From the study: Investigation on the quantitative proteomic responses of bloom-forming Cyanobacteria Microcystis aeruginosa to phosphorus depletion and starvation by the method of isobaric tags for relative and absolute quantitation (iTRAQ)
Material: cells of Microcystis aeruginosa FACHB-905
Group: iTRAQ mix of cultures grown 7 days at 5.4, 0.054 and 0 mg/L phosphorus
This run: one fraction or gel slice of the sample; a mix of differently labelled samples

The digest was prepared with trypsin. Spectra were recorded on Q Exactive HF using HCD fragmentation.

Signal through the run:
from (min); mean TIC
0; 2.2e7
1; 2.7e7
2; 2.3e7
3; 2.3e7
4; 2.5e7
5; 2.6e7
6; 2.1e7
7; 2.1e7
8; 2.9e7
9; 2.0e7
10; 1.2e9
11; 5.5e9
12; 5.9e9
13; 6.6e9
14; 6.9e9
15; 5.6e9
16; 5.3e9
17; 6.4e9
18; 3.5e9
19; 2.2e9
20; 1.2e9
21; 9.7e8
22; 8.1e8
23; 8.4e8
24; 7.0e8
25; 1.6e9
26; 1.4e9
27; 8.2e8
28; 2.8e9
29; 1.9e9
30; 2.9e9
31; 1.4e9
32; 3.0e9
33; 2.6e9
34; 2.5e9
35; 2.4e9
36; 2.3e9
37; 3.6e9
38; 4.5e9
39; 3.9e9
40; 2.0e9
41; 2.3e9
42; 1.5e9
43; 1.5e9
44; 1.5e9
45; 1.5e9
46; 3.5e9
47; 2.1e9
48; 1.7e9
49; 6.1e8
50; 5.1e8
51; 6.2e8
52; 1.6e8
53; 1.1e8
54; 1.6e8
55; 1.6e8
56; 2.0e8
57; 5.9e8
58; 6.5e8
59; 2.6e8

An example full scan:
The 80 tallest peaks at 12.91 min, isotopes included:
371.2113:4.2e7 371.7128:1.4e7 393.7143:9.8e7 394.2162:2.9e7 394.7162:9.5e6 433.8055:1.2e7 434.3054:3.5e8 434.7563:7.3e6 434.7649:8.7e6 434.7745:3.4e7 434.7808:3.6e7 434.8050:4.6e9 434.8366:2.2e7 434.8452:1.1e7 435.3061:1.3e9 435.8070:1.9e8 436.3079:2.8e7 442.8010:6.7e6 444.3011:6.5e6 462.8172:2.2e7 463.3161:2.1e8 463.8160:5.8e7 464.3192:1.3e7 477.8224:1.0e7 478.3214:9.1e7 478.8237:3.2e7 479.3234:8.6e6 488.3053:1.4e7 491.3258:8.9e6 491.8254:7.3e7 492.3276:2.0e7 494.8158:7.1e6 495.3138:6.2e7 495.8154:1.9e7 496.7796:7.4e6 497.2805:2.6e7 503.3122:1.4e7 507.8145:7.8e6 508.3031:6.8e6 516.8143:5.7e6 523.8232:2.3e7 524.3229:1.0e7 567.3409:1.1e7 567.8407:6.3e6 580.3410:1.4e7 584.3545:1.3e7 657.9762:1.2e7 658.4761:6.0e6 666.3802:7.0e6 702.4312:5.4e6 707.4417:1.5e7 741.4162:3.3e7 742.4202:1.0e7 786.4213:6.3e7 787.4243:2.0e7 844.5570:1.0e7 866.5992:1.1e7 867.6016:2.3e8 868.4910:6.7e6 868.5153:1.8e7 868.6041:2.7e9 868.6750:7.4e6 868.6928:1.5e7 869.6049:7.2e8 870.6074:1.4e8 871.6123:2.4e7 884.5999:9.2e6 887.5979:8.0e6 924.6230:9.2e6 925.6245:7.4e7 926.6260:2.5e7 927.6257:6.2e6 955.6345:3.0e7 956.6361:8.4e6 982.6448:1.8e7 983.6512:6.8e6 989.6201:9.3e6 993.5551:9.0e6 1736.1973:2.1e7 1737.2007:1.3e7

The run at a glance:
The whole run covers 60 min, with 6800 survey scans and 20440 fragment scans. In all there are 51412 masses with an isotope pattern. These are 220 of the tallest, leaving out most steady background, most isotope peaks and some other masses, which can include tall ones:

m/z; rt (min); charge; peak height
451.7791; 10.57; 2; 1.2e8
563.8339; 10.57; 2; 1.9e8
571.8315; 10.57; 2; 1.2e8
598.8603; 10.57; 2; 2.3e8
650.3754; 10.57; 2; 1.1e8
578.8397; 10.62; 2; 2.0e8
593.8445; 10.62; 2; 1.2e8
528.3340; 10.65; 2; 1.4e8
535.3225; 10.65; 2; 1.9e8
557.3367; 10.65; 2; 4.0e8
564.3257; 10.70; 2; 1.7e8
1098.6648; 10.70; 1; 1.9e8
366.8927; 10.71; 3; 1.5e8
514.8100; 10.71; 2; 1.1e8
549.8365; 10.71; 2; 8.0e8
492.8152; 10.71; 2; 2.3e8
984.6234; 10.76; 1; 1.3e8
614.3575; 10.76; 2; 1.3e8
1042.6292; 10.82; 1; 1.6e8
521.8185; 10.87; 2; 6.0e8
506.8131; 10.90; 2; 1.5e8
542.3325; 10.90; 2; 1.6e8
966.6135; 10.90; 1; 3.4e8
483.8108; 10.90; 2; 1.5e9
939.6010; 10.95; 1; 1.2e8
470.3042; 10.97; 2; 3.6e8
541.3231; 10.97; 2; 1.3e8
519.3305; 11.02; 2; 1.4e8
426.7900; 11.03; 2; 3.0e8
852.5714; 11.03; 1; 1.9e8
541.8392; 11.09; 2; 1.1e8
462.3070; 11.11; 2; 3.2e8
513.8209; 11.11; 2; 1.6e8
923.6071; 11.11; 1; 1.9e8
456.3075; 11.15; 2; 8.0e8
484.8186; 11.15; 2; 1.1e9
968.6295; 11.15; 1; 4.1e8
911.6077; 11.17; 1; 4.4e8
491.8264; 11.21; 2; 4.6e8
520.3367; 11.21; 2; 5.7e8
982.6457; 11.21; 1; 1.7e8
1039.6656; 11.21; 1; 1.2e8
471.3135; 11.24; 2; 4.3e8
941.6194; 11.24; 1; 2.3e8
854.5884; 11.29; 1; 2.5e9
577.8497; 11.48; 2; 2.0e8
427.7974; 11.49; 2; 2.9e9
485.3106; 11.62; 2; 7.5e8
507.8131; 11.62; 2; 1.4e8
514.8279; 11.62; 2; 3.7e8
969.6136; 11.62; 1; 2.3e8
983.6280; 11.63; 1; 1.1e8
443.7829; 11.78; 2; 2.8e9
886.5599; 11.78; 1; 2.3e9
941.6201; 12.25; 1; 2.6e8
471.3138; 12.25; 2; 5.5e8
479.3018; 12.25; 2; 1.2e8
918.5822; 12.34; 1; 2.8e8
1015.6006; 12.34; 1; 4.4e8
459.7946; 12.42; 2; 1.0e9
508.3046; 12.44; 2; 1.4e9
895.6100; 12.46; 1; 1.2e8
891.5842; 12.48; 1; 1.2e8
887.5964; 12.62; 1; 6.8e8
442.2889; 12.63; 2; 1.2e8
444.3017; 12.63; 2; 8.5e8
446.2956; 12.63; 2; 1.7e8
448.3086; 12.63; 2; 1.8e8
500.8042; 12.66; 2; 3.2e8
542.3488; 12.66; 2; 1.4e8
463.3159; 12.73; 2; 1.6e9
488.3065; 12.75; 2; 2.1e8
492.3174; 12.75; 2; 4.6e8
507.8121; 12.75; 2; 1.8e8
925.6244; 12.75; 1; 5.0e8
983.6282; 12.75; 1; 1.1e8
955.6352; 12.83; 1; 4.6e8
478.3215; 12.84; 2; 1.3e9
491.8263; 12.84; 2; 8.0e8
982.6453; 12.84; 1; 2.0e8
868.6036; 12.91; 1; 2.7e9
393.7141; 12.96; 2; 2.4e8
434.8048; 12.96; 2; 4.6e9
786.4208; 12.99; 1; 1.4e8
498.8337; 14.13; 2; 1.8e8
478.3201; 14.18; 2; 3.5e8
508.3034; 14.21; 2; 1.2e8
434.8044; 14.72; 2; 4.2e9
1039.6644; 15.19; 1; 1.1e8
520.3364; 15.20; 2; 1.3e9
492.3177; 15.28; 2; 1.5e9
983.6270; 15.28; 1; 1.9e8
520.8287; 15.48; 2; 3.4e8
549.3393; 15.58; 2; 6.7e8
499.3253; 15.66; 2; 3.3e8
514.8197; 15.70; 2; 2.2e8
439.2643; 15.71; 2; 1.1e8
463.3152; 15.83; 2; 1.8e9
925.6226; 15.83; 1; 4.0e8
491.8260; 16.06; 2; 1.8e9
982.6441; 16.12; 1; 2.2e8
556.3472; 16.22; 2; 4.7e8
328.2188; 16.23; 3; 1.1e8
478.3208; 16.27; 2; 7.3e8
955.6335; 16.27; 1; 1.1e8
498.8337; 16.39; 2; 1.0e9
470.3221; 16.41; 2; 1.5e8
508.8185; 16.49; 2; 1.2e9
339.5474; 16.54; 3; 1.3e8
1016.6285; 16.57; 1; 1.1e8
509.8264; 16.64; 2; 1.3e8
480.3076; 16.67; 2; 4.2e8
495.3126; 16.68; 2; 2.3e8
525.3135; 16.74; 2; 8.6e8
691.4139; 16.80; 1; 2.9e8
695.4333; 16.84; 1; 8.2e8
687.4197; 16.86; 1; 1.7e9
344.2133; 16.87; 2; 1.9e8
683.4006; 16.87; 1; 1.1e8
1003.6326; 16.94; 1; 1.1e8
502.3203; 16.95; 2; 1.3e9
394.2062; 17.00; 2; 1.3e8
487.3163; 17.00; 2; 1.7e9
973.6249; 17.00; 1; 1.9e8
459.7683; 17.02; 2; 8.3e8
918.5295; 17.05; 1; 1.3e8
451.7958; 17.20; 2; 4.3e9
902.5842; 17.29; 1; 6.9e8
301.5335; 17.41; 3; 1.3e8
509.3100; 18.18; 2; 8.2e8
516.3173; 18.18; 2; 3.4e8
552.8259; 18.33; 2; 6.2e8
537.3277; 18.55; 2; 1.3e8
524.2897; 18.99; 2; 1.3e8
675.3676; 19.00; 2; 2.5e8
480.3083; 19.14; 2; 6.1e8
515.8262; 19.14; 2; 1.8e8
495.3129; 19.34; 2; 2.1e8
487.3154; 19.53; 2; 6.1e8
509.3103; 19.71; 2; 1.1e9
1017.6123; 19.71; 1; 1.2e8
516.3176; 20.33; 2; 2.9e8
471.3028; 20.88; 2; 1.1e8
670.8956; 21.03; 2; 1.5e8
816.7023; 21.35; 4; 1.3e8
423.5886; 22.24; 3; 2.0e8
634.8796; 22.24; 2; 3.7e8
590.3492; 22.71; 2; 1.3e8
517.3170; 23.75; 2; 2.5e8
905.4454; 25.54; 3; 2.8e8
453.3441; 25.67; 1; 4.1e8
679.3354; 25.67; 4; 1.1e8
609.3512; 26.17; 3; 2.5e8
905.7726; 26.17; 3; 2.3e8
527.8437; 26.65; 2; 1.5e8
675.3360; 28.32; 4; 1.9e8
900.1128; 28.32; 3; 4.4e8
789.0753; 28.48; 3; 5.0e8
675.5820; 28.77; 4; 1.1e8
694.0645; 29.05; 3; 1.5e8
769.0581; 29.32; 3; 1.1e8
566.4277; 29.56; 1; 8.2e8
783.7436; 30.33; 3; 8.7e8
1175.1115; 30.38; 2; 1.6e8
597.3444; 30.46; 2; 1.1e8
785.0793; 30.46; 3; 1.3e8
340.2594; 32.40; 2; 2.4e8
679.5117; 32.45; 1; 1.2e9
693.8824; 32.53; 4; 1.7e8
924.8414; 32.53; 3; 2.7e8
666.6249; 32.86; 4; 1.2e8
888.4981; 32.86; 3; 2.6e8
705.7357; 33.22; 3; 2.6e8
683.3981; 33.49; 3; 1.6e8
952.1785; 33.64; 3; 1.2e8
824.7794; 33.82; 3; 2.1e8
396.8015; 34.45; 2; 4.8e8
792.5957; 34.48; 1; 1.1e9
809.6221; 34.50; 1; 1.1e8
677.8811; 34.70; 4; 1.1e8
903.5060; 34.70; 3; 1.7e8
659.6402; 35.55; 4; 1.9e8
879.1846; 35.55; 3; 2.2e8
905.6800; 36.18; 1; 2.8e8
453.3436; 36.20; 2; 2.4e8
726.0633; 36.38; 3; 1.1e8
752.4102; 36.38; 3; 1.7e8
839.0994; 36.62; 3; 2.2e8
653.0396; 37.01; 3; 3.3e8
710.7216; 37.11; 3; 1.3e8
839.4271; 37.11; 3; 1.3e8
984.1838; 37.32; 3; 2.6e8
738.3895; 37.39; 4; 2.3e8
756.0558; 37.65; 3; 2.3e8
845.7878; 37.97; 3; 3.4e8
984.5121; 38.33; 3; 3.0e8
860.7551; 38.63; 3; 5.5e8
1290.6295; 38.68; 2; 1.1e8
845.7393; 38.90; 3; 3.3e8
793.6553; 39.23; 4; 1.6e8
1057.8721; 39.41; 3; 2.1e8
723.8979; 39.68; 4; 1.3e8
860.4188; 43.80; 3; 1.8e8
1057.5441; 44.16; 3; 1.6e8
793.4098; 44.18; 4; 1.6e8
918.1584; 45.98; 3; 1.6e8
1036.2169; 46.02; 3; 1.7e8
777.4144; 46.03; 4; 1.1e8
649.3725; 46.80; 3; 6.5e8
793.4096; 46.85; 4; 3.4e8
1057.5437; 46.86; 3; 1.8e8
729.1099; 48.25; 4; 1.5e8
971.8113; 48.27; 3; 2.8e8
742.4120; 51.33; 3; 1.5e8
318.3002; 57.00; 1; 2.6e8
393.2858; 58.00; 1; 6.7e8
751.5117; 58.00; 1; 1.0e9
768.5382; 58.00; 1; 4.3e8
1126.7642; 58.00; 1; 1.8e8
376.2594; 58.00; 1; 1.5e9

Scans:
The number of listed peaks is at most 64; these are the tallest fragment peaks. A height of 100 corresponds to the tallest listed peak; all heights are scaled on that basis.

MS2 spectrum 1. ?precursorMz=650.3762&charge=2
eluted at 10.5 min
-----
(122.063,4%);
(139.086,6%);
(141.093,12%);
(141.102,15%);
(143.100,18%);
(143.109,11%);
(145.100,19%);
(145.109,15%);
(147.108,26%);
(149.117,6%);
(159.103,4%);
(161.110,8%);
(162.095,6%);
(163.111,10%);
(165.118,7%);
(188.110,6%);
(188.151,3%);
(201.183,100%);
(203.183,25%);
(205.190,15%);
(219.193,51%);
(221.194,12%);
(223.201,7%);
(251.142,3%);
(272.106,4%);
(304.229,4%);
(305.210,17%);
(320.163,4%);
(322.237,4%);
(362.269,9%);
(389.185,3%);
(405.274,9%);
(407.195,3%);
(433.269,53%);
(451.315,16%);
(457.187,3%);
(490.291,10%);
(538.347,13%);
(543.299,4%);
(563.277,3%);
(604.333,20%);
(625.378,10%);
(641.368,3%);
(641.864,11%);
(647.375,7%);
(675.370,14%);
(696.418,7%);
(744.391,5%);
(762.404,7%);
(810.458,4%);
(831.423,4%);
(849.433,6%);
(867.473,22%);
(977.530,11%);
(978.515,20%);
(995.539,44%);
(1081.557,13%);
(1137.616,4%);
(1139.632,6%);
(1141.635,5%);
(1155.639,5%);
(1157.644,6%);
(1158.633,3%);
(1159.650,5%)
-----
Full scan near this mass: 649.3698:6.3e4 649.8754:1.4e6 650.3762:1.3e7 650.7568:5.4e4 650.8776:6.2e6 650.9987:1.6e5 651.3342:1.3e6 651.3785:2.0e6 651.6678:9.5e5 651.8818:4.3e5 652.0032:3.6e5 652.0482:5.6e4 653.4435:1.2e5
Interpreted peaks: 305.210: intact tag, 405.274: a1, 433.269: b1, 451.315: y1, 490.291: b2, 538.347: y2, 604.333: b3, 625.378: y3, 641.368: parent-18^2, 641.864: parent-17^2, 647.375: a4, 675.370: b4, 696.418: y4, 744.391: b5-18, 762.404: b5, 810.458: y5, 831.423: b6-18, 849.433: b6, 867.473: y6
Rank 1: (itraq8)-QGNASSK(itraq8) (confident)
Source protein: Large ribosomal subunit protein uL4 (rplD, B0JI02)

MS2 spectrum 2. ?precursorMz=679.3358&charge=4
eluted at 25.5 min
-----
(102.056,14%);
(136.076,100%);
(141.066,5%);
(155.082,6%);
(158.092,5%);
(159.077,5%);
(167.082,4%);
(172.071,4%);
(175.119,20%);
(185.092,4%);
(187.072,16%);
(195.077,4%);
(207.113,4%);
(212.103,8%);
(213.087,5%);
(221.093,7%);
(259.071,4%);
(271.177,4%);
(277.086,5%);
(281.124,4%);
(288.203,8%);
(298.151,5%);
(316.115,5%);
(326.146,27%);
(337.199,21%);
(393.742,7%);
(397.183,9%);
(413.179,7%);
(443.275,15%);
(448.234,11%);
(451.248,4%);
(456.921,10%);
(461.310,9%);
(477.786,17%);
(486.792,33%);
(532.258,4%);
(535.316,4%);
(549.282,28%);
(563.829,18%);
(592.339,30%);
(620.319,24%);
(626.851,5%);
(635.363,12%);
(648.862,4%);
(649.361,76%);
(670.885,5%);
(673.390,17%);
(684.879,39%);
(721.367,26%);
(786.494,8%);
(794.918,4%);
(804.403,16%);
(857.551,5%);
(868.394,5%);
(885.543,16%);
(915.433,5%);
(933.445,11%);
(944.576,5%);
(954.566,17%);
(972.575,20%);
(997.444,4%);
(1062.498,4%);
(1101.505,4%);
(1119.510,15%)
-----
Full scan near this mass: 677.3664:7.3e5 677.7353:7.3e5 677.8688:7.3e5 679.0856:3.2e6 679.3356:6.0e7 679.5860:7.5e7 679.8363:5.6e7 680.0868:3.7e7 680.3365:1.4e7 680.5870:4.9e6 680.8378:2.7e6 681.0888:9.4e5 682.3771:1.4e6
Interpreted peaks: 102.056: imm(E), 136.076: imm(Y), 155.082: int PG, 158.092: y1-17, 159.077: int GE-28, 167.082: int SP-18, 172.071: int GN, 175.119: y1, 185.092: int SP, 187.072: int GE, 212.103: int PGG, 213.087: int PD, 221.093: int YG, 271.177: y2-17, 277.086: int EM(ox), 288.203: y2, 316.115: int GEE, 326.146: int PGGN, 337.199: b3^2, 393.742: b4^2, 397.183: int PGGNA, 443.275: b5^2, 448.234: y3, 461.310: b1, 477.786: b6-18^2, 486.792: b6^2, 532.258: y4-17, 535.316: b7^2, 549.282: y4, 563.829: b8^2, 592.339: b9^2, 620.319: y5, 649.361: b10^2, 673.390: b3, 684.879: b11^2, 721.367: y6, 794.918: b13^2, 804.403: y7-64, 857.551: a5, 868.394: y7, 885.543: b5, 933.445: y8-64, 944.576: a6, 954.566: b6-18, 972.575: b6, 997.444: y8, 1119.510: y10-64
Rank 1: (itraq8)-RPDIVSPGGNAYGEEM(ox)TATC(cam)LR (confident)
Source protein: Allophycocyanin alpha chain (apcA, B0JRU9)

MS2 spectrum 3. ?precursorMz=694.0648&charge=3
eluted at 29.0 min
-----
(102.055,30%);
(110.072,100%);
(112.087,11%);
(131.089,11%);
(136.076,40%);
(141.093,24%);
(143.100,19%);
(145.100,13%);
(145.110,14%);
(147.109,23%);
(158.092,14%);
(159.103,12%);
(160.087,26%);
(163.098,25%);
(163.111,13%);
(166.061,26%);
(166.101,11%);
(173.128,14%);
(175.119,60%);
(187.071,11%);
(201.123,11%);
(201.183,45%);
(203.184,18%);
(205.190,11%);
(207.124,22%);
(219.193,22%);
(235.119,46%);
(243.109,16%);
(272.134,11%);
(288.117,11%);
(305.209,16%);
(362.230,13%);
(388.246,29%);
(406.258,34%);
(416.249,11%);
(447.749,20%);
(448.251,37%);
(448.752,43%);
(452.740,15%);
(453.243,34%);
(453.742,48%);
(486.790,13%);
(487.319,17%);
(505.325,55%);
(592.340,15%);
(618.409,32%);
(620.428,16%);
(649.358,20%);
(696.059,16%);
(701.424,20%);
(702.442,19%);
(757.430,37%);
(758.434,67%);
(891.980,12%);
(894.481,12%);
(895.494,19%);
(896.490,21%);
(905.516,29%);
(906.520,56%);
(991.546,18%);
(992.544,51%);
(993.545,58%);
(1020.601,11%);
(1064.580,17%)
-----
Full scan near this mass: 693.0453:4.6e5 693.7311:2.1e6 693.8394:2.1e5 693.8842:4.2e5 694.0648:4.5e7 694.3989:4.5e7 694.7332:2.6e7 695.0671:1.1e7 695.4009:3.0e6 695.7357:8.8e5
Interpreted peaks: 102.055: imm(E), 110.072: imm(H), 112.087: imm(R-17), 158.092: y1-17, 175.119: y1, 243.109: int GGQ, 272.134: y2-17, 288.117: int TEG, 305.209: intact tag, 406.258: b1, 447.749: y8^2, 487.319: b2-18, 505.325: b2, 618.409: b3, 757.430: y7, 894.481: y8, 905.516: b6, 991.546: y9
Rank 1: (itraq8)-TVLTEGIAPHGGQLINR (confident)
Source protein: Sulfate adenylyltransferase (sat, B0JW81)

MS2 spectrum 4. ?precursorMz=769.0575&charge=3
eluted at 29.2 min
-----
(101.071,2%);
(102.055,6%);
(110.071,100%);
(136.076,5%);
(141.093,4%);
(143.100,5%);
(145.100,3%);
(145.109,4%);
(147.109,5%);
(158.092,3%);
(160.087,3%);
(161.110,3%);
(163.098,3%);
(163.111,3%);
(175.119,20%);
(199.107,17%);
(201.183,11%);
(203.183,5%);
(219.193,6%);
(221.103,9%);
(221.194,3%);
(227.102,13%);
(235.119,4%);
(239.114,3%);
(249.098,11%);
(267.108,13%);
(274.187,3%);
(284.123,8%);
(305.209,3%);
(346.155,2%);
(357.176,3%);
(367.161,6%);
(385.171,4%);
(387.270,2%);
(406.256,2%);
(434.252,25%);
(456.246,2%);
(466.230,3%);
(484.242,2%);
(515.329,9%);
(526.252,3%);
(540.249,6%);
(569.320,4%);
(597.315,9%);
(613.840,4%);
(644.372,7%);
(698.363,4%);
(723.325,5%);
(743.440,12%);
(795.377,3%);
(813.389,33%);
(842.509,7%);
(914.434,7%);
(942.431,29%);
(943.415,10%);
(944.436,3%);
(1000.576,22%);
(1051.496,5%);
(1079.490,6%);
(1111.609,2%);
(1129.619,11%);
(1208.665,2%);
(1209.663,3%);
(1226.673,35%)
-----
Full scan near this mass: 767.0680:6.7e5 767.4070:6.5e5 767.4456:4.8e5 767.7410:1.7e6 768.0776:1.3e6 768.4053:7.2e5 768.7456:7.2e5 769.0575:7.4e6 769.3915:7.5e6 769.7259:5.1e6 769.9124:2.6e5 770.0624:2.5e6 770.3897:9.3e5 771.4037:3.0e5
Interpreted peaks: 101.071: imm(Q), 102.055: imm(E), 110.071: imm(H), 136.076: imm(Y), 158.092: y1-17, 175.119: y1, 199.107: int PE-28, 227.102: int PE, 235.119: int HP, 239.114: int EH-28, 249.098: int EH-18, 267.108: int EH, 274.187: y2, 284.123: int PEG, 357.176: int VEQ, 385.171: int PEGT, 387.270: y3, 406.256: a1, 434.252: b1, 456.246: int VVEQ, 484.242: int PEGTV, 515.329: y4, 540.249: b6^2, 569.320: a2, 597.315: b2, 613.840: y11^2, 644.372: y5, 698.363: b3, 723.325: b10-18^2, 743.440: y6, 795.377: b4-18, 813.389: b4, 842.509: y7, 914.434: a5, 942.431: b5, 1000.576: y9, 1051.496: a6, 1079.490: b6, 1111.609: y10-18, 1129.619: y10, 1208.665: y11-18, 1209.663: y11-18+i, 1226.673: y11
Rank 1: (itraq8)-EYTDEHPEGTVVEQLVR (confident)
Source protein: Protein GrpE (grpE, B0JN66)

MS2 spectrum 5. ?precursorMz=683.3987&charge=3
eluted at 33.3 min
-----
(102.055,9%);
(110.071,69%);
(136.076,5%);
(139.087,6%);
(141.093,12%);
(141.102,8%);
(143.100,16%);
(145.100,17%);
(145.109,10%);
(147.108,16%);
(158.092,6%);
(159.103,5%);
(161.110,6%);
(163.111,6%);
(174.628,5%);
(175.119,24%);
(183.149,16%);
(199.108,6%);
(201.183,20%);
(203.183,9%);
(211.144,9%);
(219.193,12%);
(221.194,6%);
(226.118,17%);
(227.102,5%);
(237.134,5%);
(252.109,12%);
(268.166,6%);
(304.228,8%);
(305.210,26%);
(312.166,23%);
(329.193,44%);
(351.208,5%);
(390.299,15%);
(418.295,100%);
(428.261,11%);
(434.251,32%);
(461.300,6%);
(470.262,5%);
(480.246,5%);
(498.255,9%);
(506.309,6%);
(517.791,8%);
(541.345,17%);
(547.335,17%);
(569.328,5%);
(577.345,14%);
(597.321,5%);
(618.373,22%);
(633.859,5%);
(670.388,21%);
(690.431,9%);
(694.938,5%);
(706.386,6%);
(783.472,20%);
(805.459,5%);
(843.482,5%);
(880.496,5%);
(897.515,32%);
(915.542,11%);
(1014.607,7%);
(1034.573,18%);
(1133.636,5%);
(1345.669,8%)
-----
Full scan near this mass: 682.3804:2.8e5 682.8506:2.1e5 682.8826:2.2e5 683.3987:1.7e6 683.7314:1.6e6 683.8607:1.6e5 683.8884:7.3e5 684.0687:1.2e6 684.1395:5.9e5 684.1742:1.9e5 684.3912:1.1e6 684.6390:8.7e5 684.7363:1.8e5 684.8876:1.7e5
Interpreted peaks: 102.055: imm(E), 110.071: imm(H), 158.092: y1-17, 175.119: y1, 183.149: int PL-28, 211.144: int PL, 237.134: int VH, 252.109: int HN, 268.166: int PLG, 305.210: intact tag, 312.166: y3-17, 329.193: y3, 390.299: a1, 418.295: b1, 428.261: y4, 470.262: int NIEL, 498.255: int PLGTE, 517.791: y9^2, 541.345: y5, 597.321: int PLGTEV, 670.388: y6, 783.472: y7, 897.515: y8, 915.542: b6, 1014.607: b7, 1034.573: y9, 1133.636: y10
Rank 1: (itraq8)-IPLGTEVHNIELVPGR (confident)
Source protein: Large ribosomal subunit protein uL2 (rplB, B0JI00)

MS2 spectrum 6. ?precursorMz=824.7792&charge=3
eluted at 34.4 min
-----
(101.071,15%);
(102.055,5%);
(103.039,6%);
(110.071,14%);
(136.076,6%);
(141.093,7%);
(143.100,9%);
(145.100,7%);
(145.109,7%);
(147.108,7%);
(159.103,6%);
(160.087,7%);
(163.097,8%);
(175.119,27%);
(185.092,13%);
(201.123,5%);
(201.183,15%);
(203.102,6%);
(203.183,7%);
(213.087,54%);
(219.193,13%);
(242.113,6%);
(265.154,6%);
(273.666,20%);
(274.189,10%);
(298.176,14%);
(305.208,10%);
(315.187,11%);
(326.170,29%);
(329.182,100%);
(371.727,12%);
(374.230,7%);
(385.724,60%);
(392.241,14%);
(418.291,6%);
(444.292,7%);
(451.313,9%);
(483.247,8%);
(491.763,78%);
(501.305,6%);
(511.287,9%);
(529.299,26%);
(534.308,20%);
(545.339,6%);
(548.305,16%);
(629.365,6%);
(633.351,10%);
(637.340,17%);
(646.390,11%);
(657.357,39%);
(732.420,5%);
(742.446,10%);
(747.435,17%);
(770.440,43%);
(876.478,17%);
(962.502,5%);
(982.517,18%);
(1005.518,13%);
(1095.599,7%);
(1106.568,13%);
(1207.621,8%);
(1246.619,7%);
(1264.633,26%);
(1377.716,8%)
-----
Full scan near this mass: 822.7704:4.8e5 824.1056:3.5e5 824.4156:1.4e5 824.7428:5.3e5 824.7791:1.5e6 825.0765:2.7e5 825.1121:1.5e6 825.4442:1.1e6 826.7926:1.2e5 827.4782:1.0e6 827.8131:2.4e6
Interpreted peaks: 101.071: imm(Q), 102.055: imm(E), 110.071: imm(H), 175.119: y1, 185.092: int PD-28, 203.102: int TT, 213.087: int PD, 265.154: b2^2, 274.189: y2, 305.208: intact tag, 315.187: y6-17^2, 326.170: int LPD, 329.182: b3^2, 385.724: b4^2, 392.241: b1, 444.292: y4, 483.247: b6-17^2, 491.763: b6^2, 501.305: a2, 511.287: b2-18, 529.299: b2, 545.339: y5, 548.305: b7^2, 629.365: a3, 633.351: b9^2, 646.390: y6, 657.357: b3, 742.446: a4, 747.435: y7, 770.440: b4, 876.478: y8, 982.517: b6, 1005.518: y9, 1095.599: b7, 1106.568: y10, 1207.621: y11, 1246.619: y12-18, 1264.633: y12, 1377.716: y13
Rank 1: (itraq8)-SHQLPDIIGTTEETTTGIVR (confident)
Source protein: Adenosylhomocysteinase (ahcY, B0JWW0)

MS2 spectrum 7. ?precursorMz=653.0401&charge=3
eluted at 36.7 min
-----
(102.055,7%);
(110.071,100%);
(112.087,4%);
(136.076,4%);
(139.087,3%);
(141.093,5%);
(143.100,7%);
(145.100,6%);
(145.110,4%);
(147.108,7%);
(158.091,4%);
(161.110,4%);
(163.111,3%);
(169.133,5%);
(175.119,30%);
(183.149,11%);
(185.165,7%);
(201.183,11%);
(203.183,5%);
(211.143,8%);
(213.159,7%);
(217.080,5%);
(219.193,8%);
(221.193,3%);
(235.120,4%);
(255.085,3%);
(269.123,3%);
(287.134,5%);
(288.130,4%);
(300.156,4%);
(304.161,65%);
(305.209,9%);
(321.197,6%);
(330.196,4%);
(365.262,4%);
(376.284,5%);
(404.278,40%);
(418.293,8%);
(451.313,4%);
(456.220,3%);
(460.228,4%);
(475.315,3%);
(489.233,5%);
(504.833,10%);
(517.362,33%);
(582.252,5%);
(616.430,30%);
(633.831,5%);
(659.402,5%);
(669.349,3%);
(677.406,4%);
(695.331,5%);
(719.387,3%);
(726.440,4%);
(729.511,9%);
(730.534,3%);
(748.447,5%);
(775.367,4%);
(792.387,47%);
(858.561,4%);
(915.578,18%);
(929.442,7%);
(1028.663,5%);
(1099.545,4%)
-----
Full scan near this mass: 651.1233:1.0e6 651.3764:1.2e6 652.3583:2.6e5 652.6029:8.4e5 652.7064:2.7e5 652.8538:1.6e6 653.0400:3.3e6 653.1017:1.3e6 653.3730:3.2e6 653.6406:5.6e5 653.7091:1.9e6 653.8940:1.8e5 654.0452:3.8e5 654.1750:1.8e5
Interpreted peaks: 102.055: imm(E), 110.071: imm(H), 112.087: imm(R-17), 136.076: imm(Y), 158.091: y1-17, 175.119: y1, 183.149: int PL-28, 185.165: int IV-28, 211.143: int PL, 213.159: int IV, 287.134: y2-17, 300.156: int IEG, 304.161: y2, 305.209: intact tag, 376.284: a1, 404.278: b1, 456.220: y7-18^2, 489.233: int PLYD, 517.362: b2, 582.252: y4, 616.430: b3, 695.331: y5, 729.511: b4, 775.367: y6-17, 792.387: y6, 858.561: b5, 915.578: b6, 929.442: y7, 1028.663: b7, 1099.545: y9
Rank 1: (itraq8)-VIVIEGLHPLYDER (confident)
Source protein: phosphoribulokinase (prk, B0JPU3)

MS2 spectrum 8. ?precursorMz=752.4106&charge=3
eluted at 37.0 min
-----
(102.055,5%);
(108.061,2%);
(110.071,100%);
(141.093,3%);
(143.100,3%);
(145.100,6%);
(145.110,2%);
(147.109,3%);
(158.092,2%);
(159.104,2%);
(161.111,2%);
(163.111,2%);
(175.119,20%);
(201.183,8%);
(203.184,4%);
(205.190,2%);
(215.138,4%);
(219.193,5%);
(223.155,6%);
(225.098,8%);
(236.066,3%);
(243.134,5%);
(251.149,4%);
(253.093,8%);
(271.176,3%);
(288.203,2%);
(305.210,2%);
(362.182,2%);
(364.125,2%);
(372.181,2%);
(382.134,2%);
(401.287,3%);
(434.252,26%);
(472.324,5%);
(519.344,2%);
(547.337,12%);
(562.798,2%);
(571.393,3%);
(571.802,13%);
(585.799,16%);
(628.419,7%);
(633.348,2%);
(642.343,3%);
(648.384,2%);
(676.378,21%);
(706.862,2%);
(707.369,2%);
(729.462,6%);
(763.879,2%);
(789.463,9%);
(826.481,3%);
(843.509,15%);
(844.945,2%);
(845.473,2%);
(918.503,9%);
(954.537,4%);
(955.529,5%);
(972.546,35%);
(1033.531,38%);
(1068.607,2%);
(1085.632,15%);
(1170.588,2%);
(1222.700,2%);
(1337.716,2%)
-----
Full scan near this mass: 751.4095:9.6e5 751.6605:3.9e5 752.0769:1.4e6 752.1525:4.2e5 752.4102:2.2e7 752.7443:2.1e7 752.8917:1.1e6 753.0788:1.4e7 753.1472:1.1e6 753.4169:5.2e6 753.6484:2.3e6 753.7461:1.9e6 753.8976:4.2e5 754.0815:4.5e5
Interpreted peaks: 102.055: imm(E), 110.071: imm(H), 158.092: y1-17, 175.119: y1, 215.138: int IE-28, 223.155: int HI-28, 225.098: int DH-28, 243.134: int IE, 251.149: int HI, 253.093: int DH, 271.176: y2-17, 288.203: y2, 305.210: intact tag, 364.125: int EDH-18, 382.134: int EDH, 401.287: y3, 434.252: b1, 472.324: y4, 519.344: a2, 547.337: b2, 571.393: y5, 585.799: b7^2, 628.419: y6, 633.348: b8-18^2, 642.343: b8^2, 648.384: a3, 676.378: b3, 706.862: b9^2, 707.369: b9^2+i, 729.462: y7, 763.879: b10^2, 789.463: b4, 826.481: y8-17, 843.509: y8, 918.503: b5, 954.537: y9-18, 955.529: y9-17, 972.546: y9, 1033.531: b6, 1068.607: y10-17, 1085.632: y10, 1170.588: b7, 1222.700: y11, 1337.716: y12
Rank 1: (itraq8)-EIELEDHIENTGVALIR (confident)
Source protein: Chaperonin GroEL (groEL1, B0JUI2)

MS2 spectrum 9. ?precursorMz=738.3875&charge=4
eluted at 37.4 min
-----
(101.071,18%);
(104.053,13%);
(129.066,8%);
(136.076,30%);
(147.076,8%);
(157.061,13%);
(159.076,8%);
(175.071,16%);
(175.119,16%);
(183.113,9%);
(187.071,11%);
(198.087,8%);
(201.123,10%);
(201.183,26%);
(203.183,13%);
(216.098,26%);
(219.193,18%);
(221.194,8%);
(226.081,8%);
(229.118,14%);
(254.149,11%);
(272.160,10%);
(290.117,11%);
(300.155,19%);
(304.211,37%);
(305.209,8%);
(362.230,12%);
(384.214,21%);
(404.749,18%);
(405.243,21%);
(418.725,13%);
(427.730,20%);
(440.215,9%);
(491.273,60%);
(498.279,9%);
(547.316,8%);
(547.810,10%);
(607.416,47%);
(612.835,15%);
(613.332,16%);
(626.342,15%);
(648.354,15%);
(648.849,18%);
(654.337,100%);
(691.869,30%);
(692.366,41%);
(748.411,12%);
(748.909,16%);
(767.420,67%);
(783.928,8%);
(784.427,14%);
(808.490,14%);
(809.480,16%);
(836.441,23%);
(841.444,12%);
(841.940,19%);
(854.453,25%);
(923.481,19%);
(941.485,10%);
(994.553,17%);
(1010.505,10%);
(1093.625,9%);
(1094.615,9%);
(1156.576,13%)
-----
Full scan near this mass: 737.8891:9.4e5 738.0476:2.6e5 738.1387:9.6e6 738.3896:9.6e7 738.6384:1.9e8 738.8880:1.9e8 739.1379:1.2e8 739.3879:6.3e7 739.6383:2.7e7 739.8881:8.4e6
Interpreted peaks: 101.071: imm(Q), 104.053: imm(M), 136.076: imm(Y), 147.076: int SS-28, 157.061: int SS-18, 159.076: int SA, 175.071: int SS, 175.119: y1, 183.113: int LS-18, 187.071: int DA, 198.087: int SQ-18, 201.123: int LS, 216.098: int SQ, 229.118: int LD, 254.149: int ALS-18, 272.160: int ALS, 290.117: int SAM, 300.155: int LDA, 304.211: y2^2, 305.209: intact tag, 362.230: b1, 404.749: y4^2, 491.273: b2, 547.316: y7^2, 607.416: y2, 612.835: y8^2, 613.332: y8^2+i, 626.342: a3, 648.354: y9^2, 648.849: y9^2+i, 654.337: b3, 691.869: y10^2, 692.366: y10^2+i, 748.411: y11^2, 748.909: y11^2+i, 767.420: b4, 783.928: y12^2, 784.427: y12^2+i, 808.490: y4, 836.441: b5-18, 841.444: y13^2, 841.940: y13^2+i, 854.453: b5, 923.481: b6-18, 941.485: b6, 994.553: y6, 1010.505: b7-18, 1093.625: y7, 1156.576: b8
Rank 1: (itraq8)-GEYLSSSQLDALSAMVADSNK(itraq8)R (confident)
Source protein: Phycocyanin beta subunit (cpcB1, B0JHB5)

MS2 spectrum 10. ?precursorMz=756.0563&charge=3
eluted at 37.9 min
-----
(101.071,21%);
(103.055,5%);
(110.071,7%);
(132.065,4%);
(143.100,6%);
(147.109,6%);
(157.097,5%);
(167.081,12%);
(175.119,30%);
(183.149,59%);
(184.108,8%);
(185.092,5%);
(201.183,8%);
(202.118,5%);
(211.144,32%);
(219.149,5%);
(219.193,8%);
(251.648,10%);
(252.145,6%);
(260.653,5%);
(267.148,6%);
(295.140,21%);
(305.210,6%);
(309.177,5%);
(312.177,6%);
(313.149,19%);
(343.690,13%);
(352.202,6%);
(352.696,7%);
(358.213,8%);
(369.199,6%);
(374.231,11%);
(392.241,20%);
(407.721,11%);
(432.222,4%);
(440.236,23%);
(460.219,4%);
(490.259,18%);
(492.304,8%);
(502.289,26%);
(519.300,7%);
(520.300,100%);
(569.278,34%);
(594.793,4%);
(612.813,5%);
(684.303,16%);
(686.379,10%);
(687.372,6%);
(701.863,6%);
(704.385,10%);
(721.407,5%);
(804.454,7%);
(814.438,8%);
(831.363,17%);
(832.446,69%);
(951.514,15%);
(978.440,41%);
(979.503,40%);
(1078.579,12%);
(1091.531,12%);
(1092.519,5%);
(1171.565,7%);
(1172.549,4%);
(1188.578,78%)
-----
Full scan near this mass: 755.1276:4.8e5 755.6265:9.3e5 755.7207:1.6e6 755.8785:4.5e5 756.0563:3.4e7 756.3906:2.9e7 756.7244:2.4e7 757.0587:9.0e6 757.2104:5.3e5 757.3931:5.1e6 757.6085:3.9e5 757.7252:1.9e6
Interpreted peaks: 101.071: imm(Q), 110.071: imm(H), 157.097: int PS-28, 167.081: int PS-18, 175.119: y1, 183.149: int PI-28, 185.092: int PS, 211.144: int PI, 295.140: int QPS-18, 305.210: intact tag, 312.177: y2, 313.149: int QPS, 358.213: int PIF, 369.199: y3, 392.241: b1, 440.236: y4, 460.219: int PSQF, 492.304: a2, 502.289: b2-18, 520.300: b2, 569.278: y5, 594.793: y10^2, 684.303: y6, 686.379: b4-18, 704.385: b4, 804.454: a5, 814.438: b5-18, 831.363: y7, 832.446: b5, 951.514: a6, 978.440: y8, 979.503: b6, 1078.579: b7, 1091.531: y9, 1188.578: y10
Rank 1: (itraq8)-SQPSQFVPIFFDEAGHR (confident)
Source protein: Transketolase (MAE_61820, B0JKF0)

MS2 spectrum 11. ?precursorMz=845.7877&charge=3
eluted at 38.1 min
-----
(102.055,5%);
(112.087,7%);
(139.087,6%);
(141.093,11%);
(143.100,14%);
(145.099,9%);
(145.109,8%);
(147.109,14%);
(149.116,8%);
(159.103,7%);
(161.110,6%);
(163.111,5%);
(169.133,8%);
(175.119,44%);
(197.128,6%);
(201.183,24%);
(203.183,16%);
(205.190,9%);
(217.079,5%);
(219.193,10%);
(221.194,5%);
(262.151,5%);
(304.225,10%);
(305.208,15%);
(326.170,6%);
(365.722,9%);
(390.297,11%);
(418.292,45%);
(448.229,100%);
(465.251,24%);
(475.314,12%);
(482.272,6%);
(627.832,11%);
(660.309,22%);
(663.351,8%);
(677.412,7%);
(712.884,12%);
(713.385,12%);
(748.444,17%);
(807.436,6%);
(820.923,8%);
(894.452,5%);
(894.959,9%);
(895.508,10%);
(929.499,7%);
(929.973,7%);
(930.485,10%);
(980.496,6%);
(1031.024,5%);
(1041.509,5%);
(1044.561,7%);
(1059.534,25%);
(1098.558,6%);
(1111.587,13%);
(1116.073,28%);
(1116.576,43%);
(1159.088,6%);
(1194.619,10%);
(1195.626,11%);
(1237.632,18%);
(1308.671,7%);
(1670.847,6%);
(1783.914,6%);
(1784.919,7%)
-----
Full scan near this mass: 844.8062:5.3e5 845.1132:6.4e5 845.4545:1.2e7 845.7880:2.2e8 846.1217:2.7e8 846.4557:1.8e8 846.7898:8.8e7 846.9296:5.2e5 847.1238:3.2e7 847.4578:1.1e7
Interpreted peaks: 102.055: imm(E), 112.087: imm(R-17), 169.133: int PV-28, 175.119: y1, 197.128: int PV, 217.079: int SE, 262.151: y2, 326.170: int PVE, 390.297: a1, 418.292: b1, 448.229: y3, 465.251: y7^2, 475.314: b2, 482.272: int LRPD, 627.832: y10^2, 660.309: y5, 663.351: y11^2, 677.412: b4, 712.884: y12^2, 713.385: y12^2+i, 748.444: b5, 820.923: y14^2, 894.452: y15^2, 894.959: y15^2+i, 895.508: b6, 929.499: y7, 929.973: y16^2, 980.496: y17^2, 1031.024: y18^2, 1041.509: y8-17, 1044.561: b17^2, 1059.534: y19^2, 1111.587: b8, 1237.632: y10-17, 1308.671: y11-17
Rank 1: (itraq8)-LGTTAFSEVAPVELRPDWSR (confident)
Source protein: Phycobilisome rod linker polypeptide (cpcC1, B0JHB8)

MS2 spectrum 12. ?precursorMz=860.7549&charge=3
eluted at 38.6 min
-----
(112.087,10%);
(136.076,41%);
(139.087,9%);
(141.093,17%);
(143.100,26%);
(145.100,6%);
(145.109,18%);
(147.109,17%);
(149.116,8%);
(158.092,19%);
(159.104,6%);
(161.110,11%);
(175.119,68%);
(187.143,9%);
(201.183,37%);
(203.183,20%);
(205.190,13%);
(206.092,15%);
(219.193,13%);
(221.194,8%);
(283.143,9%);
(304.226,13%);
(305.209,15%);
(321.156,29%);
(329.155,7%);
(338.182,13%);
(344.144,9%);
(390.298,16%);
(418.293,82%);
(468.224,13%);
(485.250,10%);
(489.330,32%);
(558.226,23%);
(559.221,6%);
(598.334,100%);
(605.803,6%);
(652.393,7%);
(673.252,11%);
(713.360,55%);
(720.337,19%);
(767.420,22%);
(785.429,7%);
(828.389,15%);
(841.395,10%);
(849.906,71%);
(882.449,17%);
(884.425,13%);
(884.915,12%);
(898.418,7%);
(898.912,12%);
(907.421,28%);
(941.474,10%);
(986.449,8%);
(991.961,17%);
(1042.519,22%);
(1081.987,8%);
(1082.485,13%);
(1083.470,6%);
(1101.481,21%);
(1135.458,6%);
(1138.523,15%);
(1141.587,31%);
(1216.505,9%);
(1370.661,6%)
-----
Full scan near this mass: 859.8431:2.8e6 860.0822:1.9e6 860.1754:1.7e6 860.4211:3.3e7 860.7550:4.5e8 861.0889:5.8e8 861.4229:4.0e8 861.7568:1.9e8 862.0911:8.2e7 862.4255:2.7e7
Interpreted peaks: 112.087: imm(R-17), 136.076: imm(Y), 158.092: y1-17, 175.119: y1, 321.156: y2-17, 329.155: int DGR, 338.182: y2, 344.144: int IDD, 390.298: a1, 418.293: b1, 468.224: y3-17, 485.250: y3, 489.330: b2, 598.334: y4, 605.803: b8^2, 652.393: b3, 713.360: y5, 720.337: b10^2, 767.420: b4, 828.389: y6, 841.395: y14-17^2, 849.906: y14^2, 882.449: b5, 898.418: y15-18^2, 898.912: y15-17^2, 907.421: y15^2, 941.474: y7, 991.961: b15^2, 1042.519: y8, 1081.987: y18^2, 1082.485: y18^2+i, 1141.587: y9, 1370.661: y11
Rank 1: (itraq8)-LAYDDGRDNDVTIDDLFYR (confident)
Source protein: Porin type major outer membrane protein (MAE_27990, B0JJH9)

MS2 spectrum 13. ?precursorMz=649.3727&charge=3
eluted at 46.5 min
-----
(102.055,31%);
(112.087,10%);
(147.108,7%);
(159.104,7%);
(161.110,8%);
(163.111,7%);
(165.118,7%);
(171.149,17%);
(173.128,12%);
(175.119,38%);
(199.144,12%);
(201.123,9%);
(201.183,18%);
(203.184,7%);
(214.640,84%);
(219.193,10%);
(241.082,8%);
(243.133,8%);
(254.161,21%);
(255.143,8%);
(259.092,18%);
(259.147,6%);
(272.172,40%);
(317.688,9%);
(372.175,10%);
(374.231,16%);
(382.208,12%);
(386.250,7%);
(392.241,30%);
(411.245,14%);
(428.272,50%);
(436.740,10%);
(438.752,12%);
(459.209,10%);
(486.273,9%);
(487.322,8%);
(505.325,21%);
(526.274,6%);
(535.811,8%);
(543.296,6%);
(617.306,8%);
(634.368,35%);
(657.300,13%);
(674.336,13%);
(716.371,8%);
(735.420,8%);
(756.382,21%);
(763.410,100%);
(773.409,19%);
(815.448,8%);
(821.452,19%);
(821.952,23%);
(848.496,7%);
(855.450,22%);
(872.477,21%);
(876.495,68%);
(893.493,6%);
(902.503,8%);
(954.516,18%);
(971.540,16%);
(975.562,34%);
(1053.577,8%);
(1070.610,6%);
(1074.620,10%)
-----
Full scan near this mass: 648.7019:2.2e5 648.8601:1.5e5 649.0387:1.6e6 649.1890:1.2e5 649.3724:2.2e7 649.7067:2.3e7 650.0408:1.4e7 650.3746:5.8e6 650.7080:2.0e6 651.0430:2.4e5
Interpreted peaks: 102.055: imm(E), 112.087: imm(R-17), 171.149: int VV-28, 175.119: y1, 199.144: int VV, 214.640: y3^2, 241.082: int EE-18, 243.133: int IE, 254.161: y2-18, 255.143: y2-17, 259.092: int EE, 272.172: y2, 372.175: int IEE, 392.241: b1, 411.245: y3-17, 428.272: y3, 436.740: y7^2, 486.273: y8^2, 487.322: b2-18, 505.325: b2, 526.274: y4-17, 535.811: y9^2, 543.296: y4, 634.368: b3, 674.336: y5, 735.420: a4, 756.382: y6-17, 763.410: b4, 773.409: y6, 848.496: a5, 855.450: y7-17, 872.477: y7, 876.495: b5, 954.516: y8-17, 971.540: y8, 975.562: b6, 1053.577: y9-17, 1070.610: y9, 1074.620: b7
Rank 1: (itraq8)-SIEELVVVVMDRPR (confident)
Source protein: D-fructose 1,6-bisphosphatase class 2/sedoheptulose 1,7-bisphosphatase (MAE_30020, B0JKN5)

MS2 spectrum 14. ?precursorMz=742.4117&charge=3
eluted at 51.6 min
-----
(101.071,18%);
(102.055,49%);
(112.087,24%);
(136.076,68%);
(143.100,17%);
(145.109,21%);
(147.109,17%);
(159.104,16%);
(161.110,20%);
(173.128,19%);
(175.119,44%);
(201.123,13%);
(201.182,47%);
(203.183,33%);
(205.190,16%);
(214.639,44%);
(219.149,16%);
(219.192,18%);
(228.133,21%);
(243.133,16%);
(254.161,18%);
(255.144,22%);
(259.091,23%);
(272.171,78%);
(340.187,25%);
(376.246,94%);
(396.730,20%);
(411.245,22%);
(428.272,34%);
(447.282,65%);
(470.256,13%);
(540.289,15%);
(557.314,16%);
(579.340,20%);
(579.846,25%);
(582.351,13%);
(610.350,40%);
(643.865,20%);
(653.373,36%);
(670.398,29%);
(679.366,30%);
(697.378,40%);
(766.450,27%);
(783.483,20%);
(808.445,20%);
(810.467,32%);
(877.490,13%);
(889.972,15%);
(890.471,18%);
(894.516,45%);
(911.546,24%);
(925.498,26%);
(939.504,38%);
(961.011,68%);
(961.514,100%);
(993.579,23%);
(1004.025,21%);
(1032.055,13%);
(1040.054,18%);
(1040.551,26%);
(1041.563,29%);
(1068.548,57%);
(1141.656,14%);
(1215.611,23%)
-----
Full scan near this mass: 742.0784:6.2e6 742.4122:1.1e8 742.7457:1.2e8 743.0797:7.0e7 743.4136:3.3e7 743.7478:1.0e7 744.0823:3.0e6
Interpreted peaks: 101.071: imm(Q), 102.055: imm(E), 112.087: imm(R-17), 136.076: imm(Y), 173.128: int SL-28, 175.119: y1, 201.123: int SL, 214.639: y3^2, 228.133: int VQ, 243.133: int LE, 254.161: y2-18, 255.144: y2-17, 259.091: int EE, 272.171: y2, 376.246: b1, 411.245: y3-17, 428.272: y3, 447.282: b2, 540.289: y4-17, 557.314: y4, 579.340: y9^2, 579.846: y9^2+i, 582.351: a3, 610.350: b3, 643.865: y10^2, 653.373: y5-17, 670.398: y5, 679.366: b4-18, 697.378: b4, 766.450: y6-17, 783.483: y6, 808.445: y13^2, 810.467: b5, 889.972: y14^2, 890.471: y14^2+i, 894.516: y7-17, 911.546: y7, 925.498: y15^2, 939.504: b6, 993.579: y8-17, 1040.551: a7, 1041.563: a7+i, 1068.548: b7, 1215.611: b8
Rank 1: (itraq8)-AAYSLEEFVQILERPR (confident)
Source protein: 6-phosphogluconate dehydrogenase, decarboxylating (MAE_15220, B0JV10)

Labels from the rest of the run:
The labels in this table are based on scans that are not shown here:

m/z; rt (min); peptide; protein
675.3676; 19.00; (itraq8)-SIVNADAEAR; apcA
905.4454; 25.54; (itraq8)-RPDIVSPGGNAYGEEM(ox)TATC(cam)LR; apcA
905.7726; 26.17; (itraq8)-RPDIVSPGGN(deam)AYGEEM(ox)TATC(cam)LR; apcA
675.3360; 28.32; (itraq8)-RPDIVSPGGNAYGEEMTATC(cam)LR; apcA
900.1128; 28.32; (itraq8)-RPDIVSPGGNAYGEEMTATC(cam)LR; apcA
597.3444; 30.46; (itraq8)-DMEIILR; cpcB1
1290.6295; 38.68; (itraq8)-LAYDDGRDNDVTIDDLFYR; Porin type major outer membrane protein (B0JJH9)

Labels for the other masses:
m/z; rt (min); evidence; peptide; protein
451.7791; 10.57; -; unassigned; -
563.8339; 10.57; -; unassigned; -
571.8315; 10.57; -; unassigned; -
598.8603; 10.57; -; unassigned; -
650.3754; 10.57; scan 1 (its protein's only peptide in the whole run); (itraq8)-QGNASSK(itraq8); rplD (rests on one peptide)
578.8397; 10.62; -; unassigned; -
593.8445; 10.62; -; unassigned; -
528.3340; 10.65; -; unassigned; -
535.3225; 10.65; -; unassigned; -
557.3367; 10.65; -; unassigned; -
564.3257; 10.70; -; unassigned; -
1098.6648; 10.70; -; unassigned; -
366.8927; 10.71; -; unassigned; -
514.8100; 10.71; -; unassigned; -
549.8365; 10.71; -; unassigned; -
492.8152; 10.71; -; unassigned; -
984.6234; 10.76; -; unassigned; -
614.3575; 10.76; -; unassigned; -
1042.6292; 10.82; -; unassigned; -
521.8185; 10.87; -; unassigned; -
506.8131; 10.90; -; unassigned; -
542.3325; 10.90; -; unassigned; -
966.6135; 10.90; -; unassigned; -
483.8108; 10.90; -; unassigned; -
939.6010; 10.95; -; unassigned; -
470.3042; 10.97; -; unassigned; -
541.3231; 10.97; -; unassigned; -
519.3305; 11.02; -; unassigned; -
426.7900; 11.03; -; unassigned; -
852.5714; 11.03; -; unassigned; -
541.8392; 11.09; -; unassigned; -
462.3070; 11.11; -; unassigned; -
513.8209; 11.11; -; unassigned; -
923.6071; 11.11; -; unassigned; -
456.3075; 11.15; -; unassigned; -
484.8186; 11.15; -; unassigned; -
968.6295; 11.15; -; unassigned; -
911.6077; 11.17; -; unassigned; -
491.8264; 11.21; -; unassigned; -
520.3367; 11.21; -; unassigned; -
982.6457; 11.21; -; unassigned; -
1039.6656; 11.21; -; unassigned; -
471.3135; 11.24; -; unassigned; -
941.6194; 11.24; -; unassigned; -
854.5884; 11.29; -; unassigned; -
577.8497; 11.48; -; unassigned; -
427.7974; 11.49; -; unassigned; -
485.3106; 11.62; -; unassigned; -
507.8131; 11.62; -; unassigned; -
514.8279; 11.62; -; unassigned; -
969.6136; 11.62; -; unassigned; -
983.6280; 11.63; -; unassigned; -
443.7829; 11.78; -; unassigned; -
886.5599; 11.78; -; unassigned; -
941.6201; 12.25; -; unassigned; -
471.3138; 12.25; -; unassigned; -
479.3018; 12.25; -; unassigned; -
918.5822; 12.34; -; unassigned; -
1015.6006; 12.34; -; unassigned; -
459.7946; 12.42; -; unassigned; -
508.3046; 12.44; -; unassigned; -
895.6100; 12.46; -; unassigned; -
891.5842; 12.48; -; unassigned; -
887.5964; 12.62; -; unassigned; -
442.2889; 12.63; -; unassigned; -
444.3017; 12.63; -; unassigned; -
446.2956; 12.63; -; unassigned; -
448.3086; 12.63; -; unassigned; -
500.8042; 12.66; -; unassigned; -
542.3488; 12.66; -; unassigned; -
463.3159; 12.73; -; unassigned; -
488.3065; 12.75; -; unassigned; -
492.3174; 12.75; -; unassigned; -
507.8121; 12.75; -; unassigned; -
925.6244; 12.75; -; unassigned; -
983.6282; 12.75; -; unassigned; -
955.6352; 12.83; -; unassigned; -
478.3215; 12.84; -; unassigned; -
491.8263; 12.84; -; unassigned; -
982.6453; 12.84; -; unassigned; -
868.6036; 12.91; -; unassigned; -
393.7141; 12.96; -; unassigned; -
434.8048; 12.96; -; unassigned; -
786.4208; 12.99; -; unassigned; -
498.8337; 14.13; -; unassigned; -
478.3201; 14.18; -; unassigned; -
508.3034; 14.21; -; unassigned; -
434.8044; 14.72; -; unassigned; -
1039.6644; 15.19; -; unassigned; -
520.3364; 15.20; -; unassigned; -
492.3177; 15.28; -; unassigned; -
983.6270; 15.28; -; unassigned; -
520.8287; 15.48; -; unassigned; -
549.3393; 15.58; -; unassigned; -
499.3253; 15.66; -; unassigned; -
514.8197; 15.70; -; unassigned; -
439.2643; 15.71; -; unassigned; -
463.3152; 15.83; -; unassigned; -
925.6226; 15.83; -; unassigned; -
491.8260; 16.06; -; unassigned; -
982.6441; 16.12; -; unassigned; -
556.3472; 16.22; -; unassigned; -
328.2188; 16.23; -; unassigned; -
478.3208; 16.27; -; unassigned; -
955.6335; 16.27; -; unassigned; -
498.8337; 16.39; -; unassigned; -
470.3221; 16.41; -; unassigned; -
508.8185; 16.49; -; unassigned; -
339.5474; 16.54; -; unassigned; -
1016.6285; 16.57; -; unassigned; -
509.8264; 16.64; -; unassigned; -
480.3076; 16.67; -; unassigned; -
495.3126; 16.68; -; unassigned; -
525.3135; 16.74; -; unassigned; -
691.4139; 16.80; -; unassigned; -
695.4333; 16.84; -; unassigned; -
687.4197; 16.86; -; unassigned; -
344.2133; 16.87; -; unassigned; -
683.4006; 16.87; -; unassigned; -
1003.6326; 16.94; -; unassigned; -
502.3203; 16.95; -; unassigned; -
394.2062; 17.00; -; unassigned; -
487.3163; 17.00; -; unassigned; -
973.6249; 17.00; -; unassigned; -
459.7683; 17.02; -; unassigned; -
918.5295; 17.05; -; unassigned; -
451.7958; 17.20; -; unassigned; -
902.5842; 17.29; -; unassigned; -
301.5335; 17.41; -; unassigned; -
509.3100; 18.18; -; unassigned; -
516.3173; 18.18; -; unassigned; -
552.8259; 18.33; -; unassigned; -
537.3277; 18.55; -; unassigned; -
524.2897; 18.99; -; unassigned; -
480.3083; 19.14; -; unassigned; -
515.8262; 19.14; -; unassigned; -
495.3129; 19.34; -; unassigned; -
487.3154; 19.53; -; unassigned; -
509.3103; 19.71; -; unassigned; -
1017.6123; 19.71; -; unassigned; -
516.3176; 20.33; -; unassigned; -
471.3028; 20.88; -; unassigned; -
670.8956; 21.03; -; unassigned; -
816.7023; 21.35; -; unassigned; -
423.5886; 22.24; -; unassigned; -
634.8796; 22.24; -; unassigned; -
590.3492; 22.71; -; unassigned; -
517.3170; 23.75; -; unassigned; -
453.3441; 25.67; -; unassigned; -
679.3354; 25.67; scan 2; (itraq8)-RPDIVSPGGNAYGEEM(ox)TATC(cam)LR; apcA
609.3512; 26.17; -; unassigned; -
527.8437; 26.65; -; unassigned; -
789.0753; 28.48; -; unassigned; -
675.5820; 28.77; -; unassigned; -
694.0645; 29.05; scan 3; (itraq8)-TVLTEGIAPHGGQLINR; sat
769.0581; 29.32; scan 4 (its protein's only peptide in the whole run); (itraq8)-EYTDEHPEGTVVEQLVR; grpE (rests on one peptide)
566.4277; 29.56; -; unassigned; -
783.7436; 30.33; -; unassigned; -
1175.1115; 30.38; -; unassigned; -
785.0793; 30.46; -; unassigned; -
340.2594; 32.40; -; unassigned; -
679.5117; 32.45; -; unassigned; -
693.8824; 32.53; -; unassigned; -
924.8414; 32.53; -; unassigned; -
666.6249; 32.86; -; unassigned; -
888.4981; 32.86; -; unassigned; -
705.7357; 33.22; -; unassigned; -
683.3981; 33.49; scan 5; (itraq8)-IPLGTEVHNIELVPGR; rplB
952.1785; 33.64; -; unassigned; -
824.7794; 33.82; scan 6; (itraq8)-SHQLPDIIGTTEETTTGIVR; ahcY
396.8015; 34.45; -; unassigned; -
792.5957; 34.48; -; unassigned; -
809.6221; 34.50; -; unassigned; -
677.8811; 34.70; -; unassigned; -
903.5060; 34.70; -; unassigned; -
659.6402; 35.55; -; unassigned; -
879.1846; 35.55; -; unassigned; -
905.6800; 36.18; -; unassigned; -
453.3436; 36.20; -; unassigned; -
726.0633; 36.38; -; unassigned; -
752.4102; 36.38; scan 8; (itraq8)-EIELEDHIENTGVALIR; groEL1
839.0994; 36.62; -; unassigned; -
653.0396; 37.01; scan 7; (itraq8)-VIVIEGLHPLYDER; prk
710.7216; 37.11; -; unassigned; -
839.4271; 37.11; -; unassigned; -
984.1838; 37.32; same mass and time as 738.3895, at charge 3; (itraq8)-GEYLSSSQLDALSAMVADSNK(itraq8)R; cpcB1
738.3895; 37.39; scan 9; (itraq8)-GEYLSSSQLDALSAMVADSNK(itraq8)R; cpcB1
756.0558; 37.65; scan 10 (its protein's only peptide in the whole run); (itraq8)-SQPSQFVPIFFDEAGHR; Transketolase (B0JKF0) (rests on one peptide)
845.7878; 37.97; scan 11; (itraq8)-LGTTAFSEVAPVELRPDWSR; cpcC1
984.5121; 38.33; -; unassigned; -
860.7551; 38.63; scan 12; (itraq8)-LAYDDGRDNDVTIDDLFYR; Porin type major outer membrane protein (B0JJH9)
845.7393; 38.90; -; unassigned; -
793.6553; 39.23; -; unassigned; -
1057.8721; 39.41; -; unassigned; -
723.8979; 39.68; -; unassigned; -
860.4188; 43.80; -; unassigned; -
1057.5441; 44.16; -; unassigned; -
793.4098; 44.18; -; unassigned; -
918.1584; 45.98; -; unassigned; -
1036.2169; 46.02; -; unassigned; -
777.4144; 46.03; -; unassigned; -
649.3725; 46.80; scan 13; (itraq8)-SIEELVVVVMDRPR; MAE_30020
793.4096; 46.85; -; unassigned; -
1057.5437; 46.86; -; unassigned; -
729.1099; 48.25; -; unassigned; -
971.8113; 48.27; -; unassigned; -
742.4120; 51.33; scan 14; (itraq8)-AAYSLEEFVQILERPR; 6-phosphogluconate dehydrogenase, decarboxylating (B0JV10)
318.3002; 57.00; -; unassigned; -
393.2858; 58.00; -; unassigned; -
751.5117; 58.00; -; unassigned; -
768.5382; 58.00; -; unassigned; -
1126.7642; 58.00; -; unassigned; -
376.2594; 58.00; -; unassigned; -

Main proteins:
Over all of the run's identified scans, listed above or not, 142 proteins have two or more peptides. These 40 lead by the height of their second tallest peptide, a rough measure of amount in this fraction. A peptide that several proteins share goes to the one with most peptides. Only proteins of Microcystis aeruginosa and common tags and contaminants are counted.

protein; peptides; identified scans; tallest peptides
Allophycocyanin alpha chain (apcA, B0JRU9); 9; 46; 2.8e8 2.5e8 5.7e7
Phycocyanin beta subunit (cpcB1, B0JHB5); 13; 81; 3.9e8 1.1e8 1.1e8
Allophycocyanin beta subunit (apcB, B0JRU8); 7; 18; 9.0e7 8.6e7 4.7e6
Chaperonin GroEL (groEL1, B0JUI2); 15; 80; 1.7e8 7.1e7 5.6e7
Photosystem I reaction center subunit III (psaF, B0JUV3); 2; 2; 4.3e7 4.1e7
Chaperonin GroEL (groEL2, B0JMZ9); 8; 17; 4.8e7 3.0e7 3.6e6
Ribulose bisphosphate carboxylase large chain (cbbL, B0JVL8); 9; 29; 3.1e7 2.6e7 9.4e6
Phosphoglycerate kinase (pgk, B0JT86); 5; 17; 2.4e7 2.1e7 9.7e6
Adenosylhomocysteinase (ahcY, B0JWW0); 6; 20; 2.1e8 2.0e7 9.6e6
Probable phosphoketolase (MAE_34870, B0JMM4); 8; 15; 2.2e7 1.9e7 7.8e6
DNA-directed RNA polymerase subunit gamma (rpoC1, B0JSN9); 2; 5; 6.3e7 1.9e7
Phycocyanin alpha subunit (cpcA1, B0JHB6); 13; 24; 3.3e7 1.8e7 1.3e7
Trypsin (P00761, Sus scrofa), a common contaminant; 3; 15; 1.7e8 1.8e7 3.1e6
Porin type major outer membrane protein (MAE_06090, B0JPC0); 6; 8; 1.8e7 1.7e7 3.3e6
Transcriptional regulator (MAE_13690, B0JU03); 3; 9; 1.6e7 1.5e7 4.3e5
Gas vesicle protein C (gvpC, B0JPL0); 3; 4; 2.4e7 1.4e7 1.1e6
Allophycocyanin-B (apcD, B0JUJ7); 4; 8; 1.0e8 1.3e7 3.3e6
Carboxysome formation protein (ccmA, B0JPE1); 4; 6; 2.0e7 1.3e7 3.4e6
Thioredoxin (trxA, B0JMT7); 2; 6; 2.7e7 1.3e7
Cell division protein (ftsH, B0JPM0); 3; 7; 6.6e7 1.2e7 1.1e6
Glycine dehydrogenase (decarboxylating) (gcvP, B0JQ00); 2; 6; 1.5e7 1.0e7
Cytochrome b6-f complex iron-sulfur subunit (petC, B0JXB7); 2; 4; 3.1e7 9.8e6
Phosphoenolpyruvate synthase (MAE_02620, B0JM67); 3; 5; 1.5e7 9.2e6 1.7e6
Bicarbonate transport system substrate-binding protein (MAE_19990, B0JXJ4); 4; 6; 1.7e7 7.9e6 1.5e6
DNA-directed RNA polymerase subunit beta (rpoB, B0JGK6); 3; 5; 3.5e7 7.9e6 1.4e6
Fructose-1,6-bisphosphate aldolase (fbaA, B0JLP5); 5; 8; 8.4e6 7.4e6 3.1e6
Transketolase (MAE_14970, B0JUD1); 9; 19; 9.2e7 6.6e6 4.6e6
ATP-dependent zinc metalloprotease FtsH (ftsH, B0JN40); 3; 3; 4.4e7 6.6e6 1.5e6
D-fructose 1,6-bisphosphatase class 2/sedoheptulose 1,7-bisphosphatase (MAE_30020, B0JKN5); 5; 19; 6.5e8 6.5e6 4.7e6
6-phosphogluconate dehydrogenase, decarboxylating (MAE_15220, B0JV10); 6; 9; 1.5e8 6.0e6 3.2e6
Photosystem I iron-sulfur center (psaC, B0JJ37); 2; 2; 2.0e7 5.7e6
Carbamoyl phosphate synthase large chain (pyrA, B0JWX7); 5; 7; 2.0e7 5.5e6 3.4e6
ATP-dependent Clp protease proteolytic subunit (clpP, B0JL95); 2; 3; 1.6e7 5.4e6
Phycobilisome rod-core linker polypeptide (cpcG, B0JVR3); 3; 4; 2.8e7 4.8e6 2.2e6
ATP-dependent zinc metalloprotease FtsH (ftsH, B0JL29); 5; 7; 5.2e6 4.5e6 2.9e6
ATP synthase subunit alpha (atpA, B0JWV1); 5; 13; 1.2e7 4.3e6 2.4e6
Citrate synthase (MAE_05230, B0JP34); 2; 4; 1.8e7 4.3e6
Elongation factor Tu (tuf, B0JSE0); 4; 7; 1.0e7 4.0e6 3.8e6
Transketolase, central region (MAE_41400, B0JR93); 3; 4; 3.8e7 3.9e6 3.1e5
Glyceraldehyde-3-phosphate dehydrogenase (MAE_25030, B0JHH3); 3; 3; 6.2e6 3.8e6 1.3e6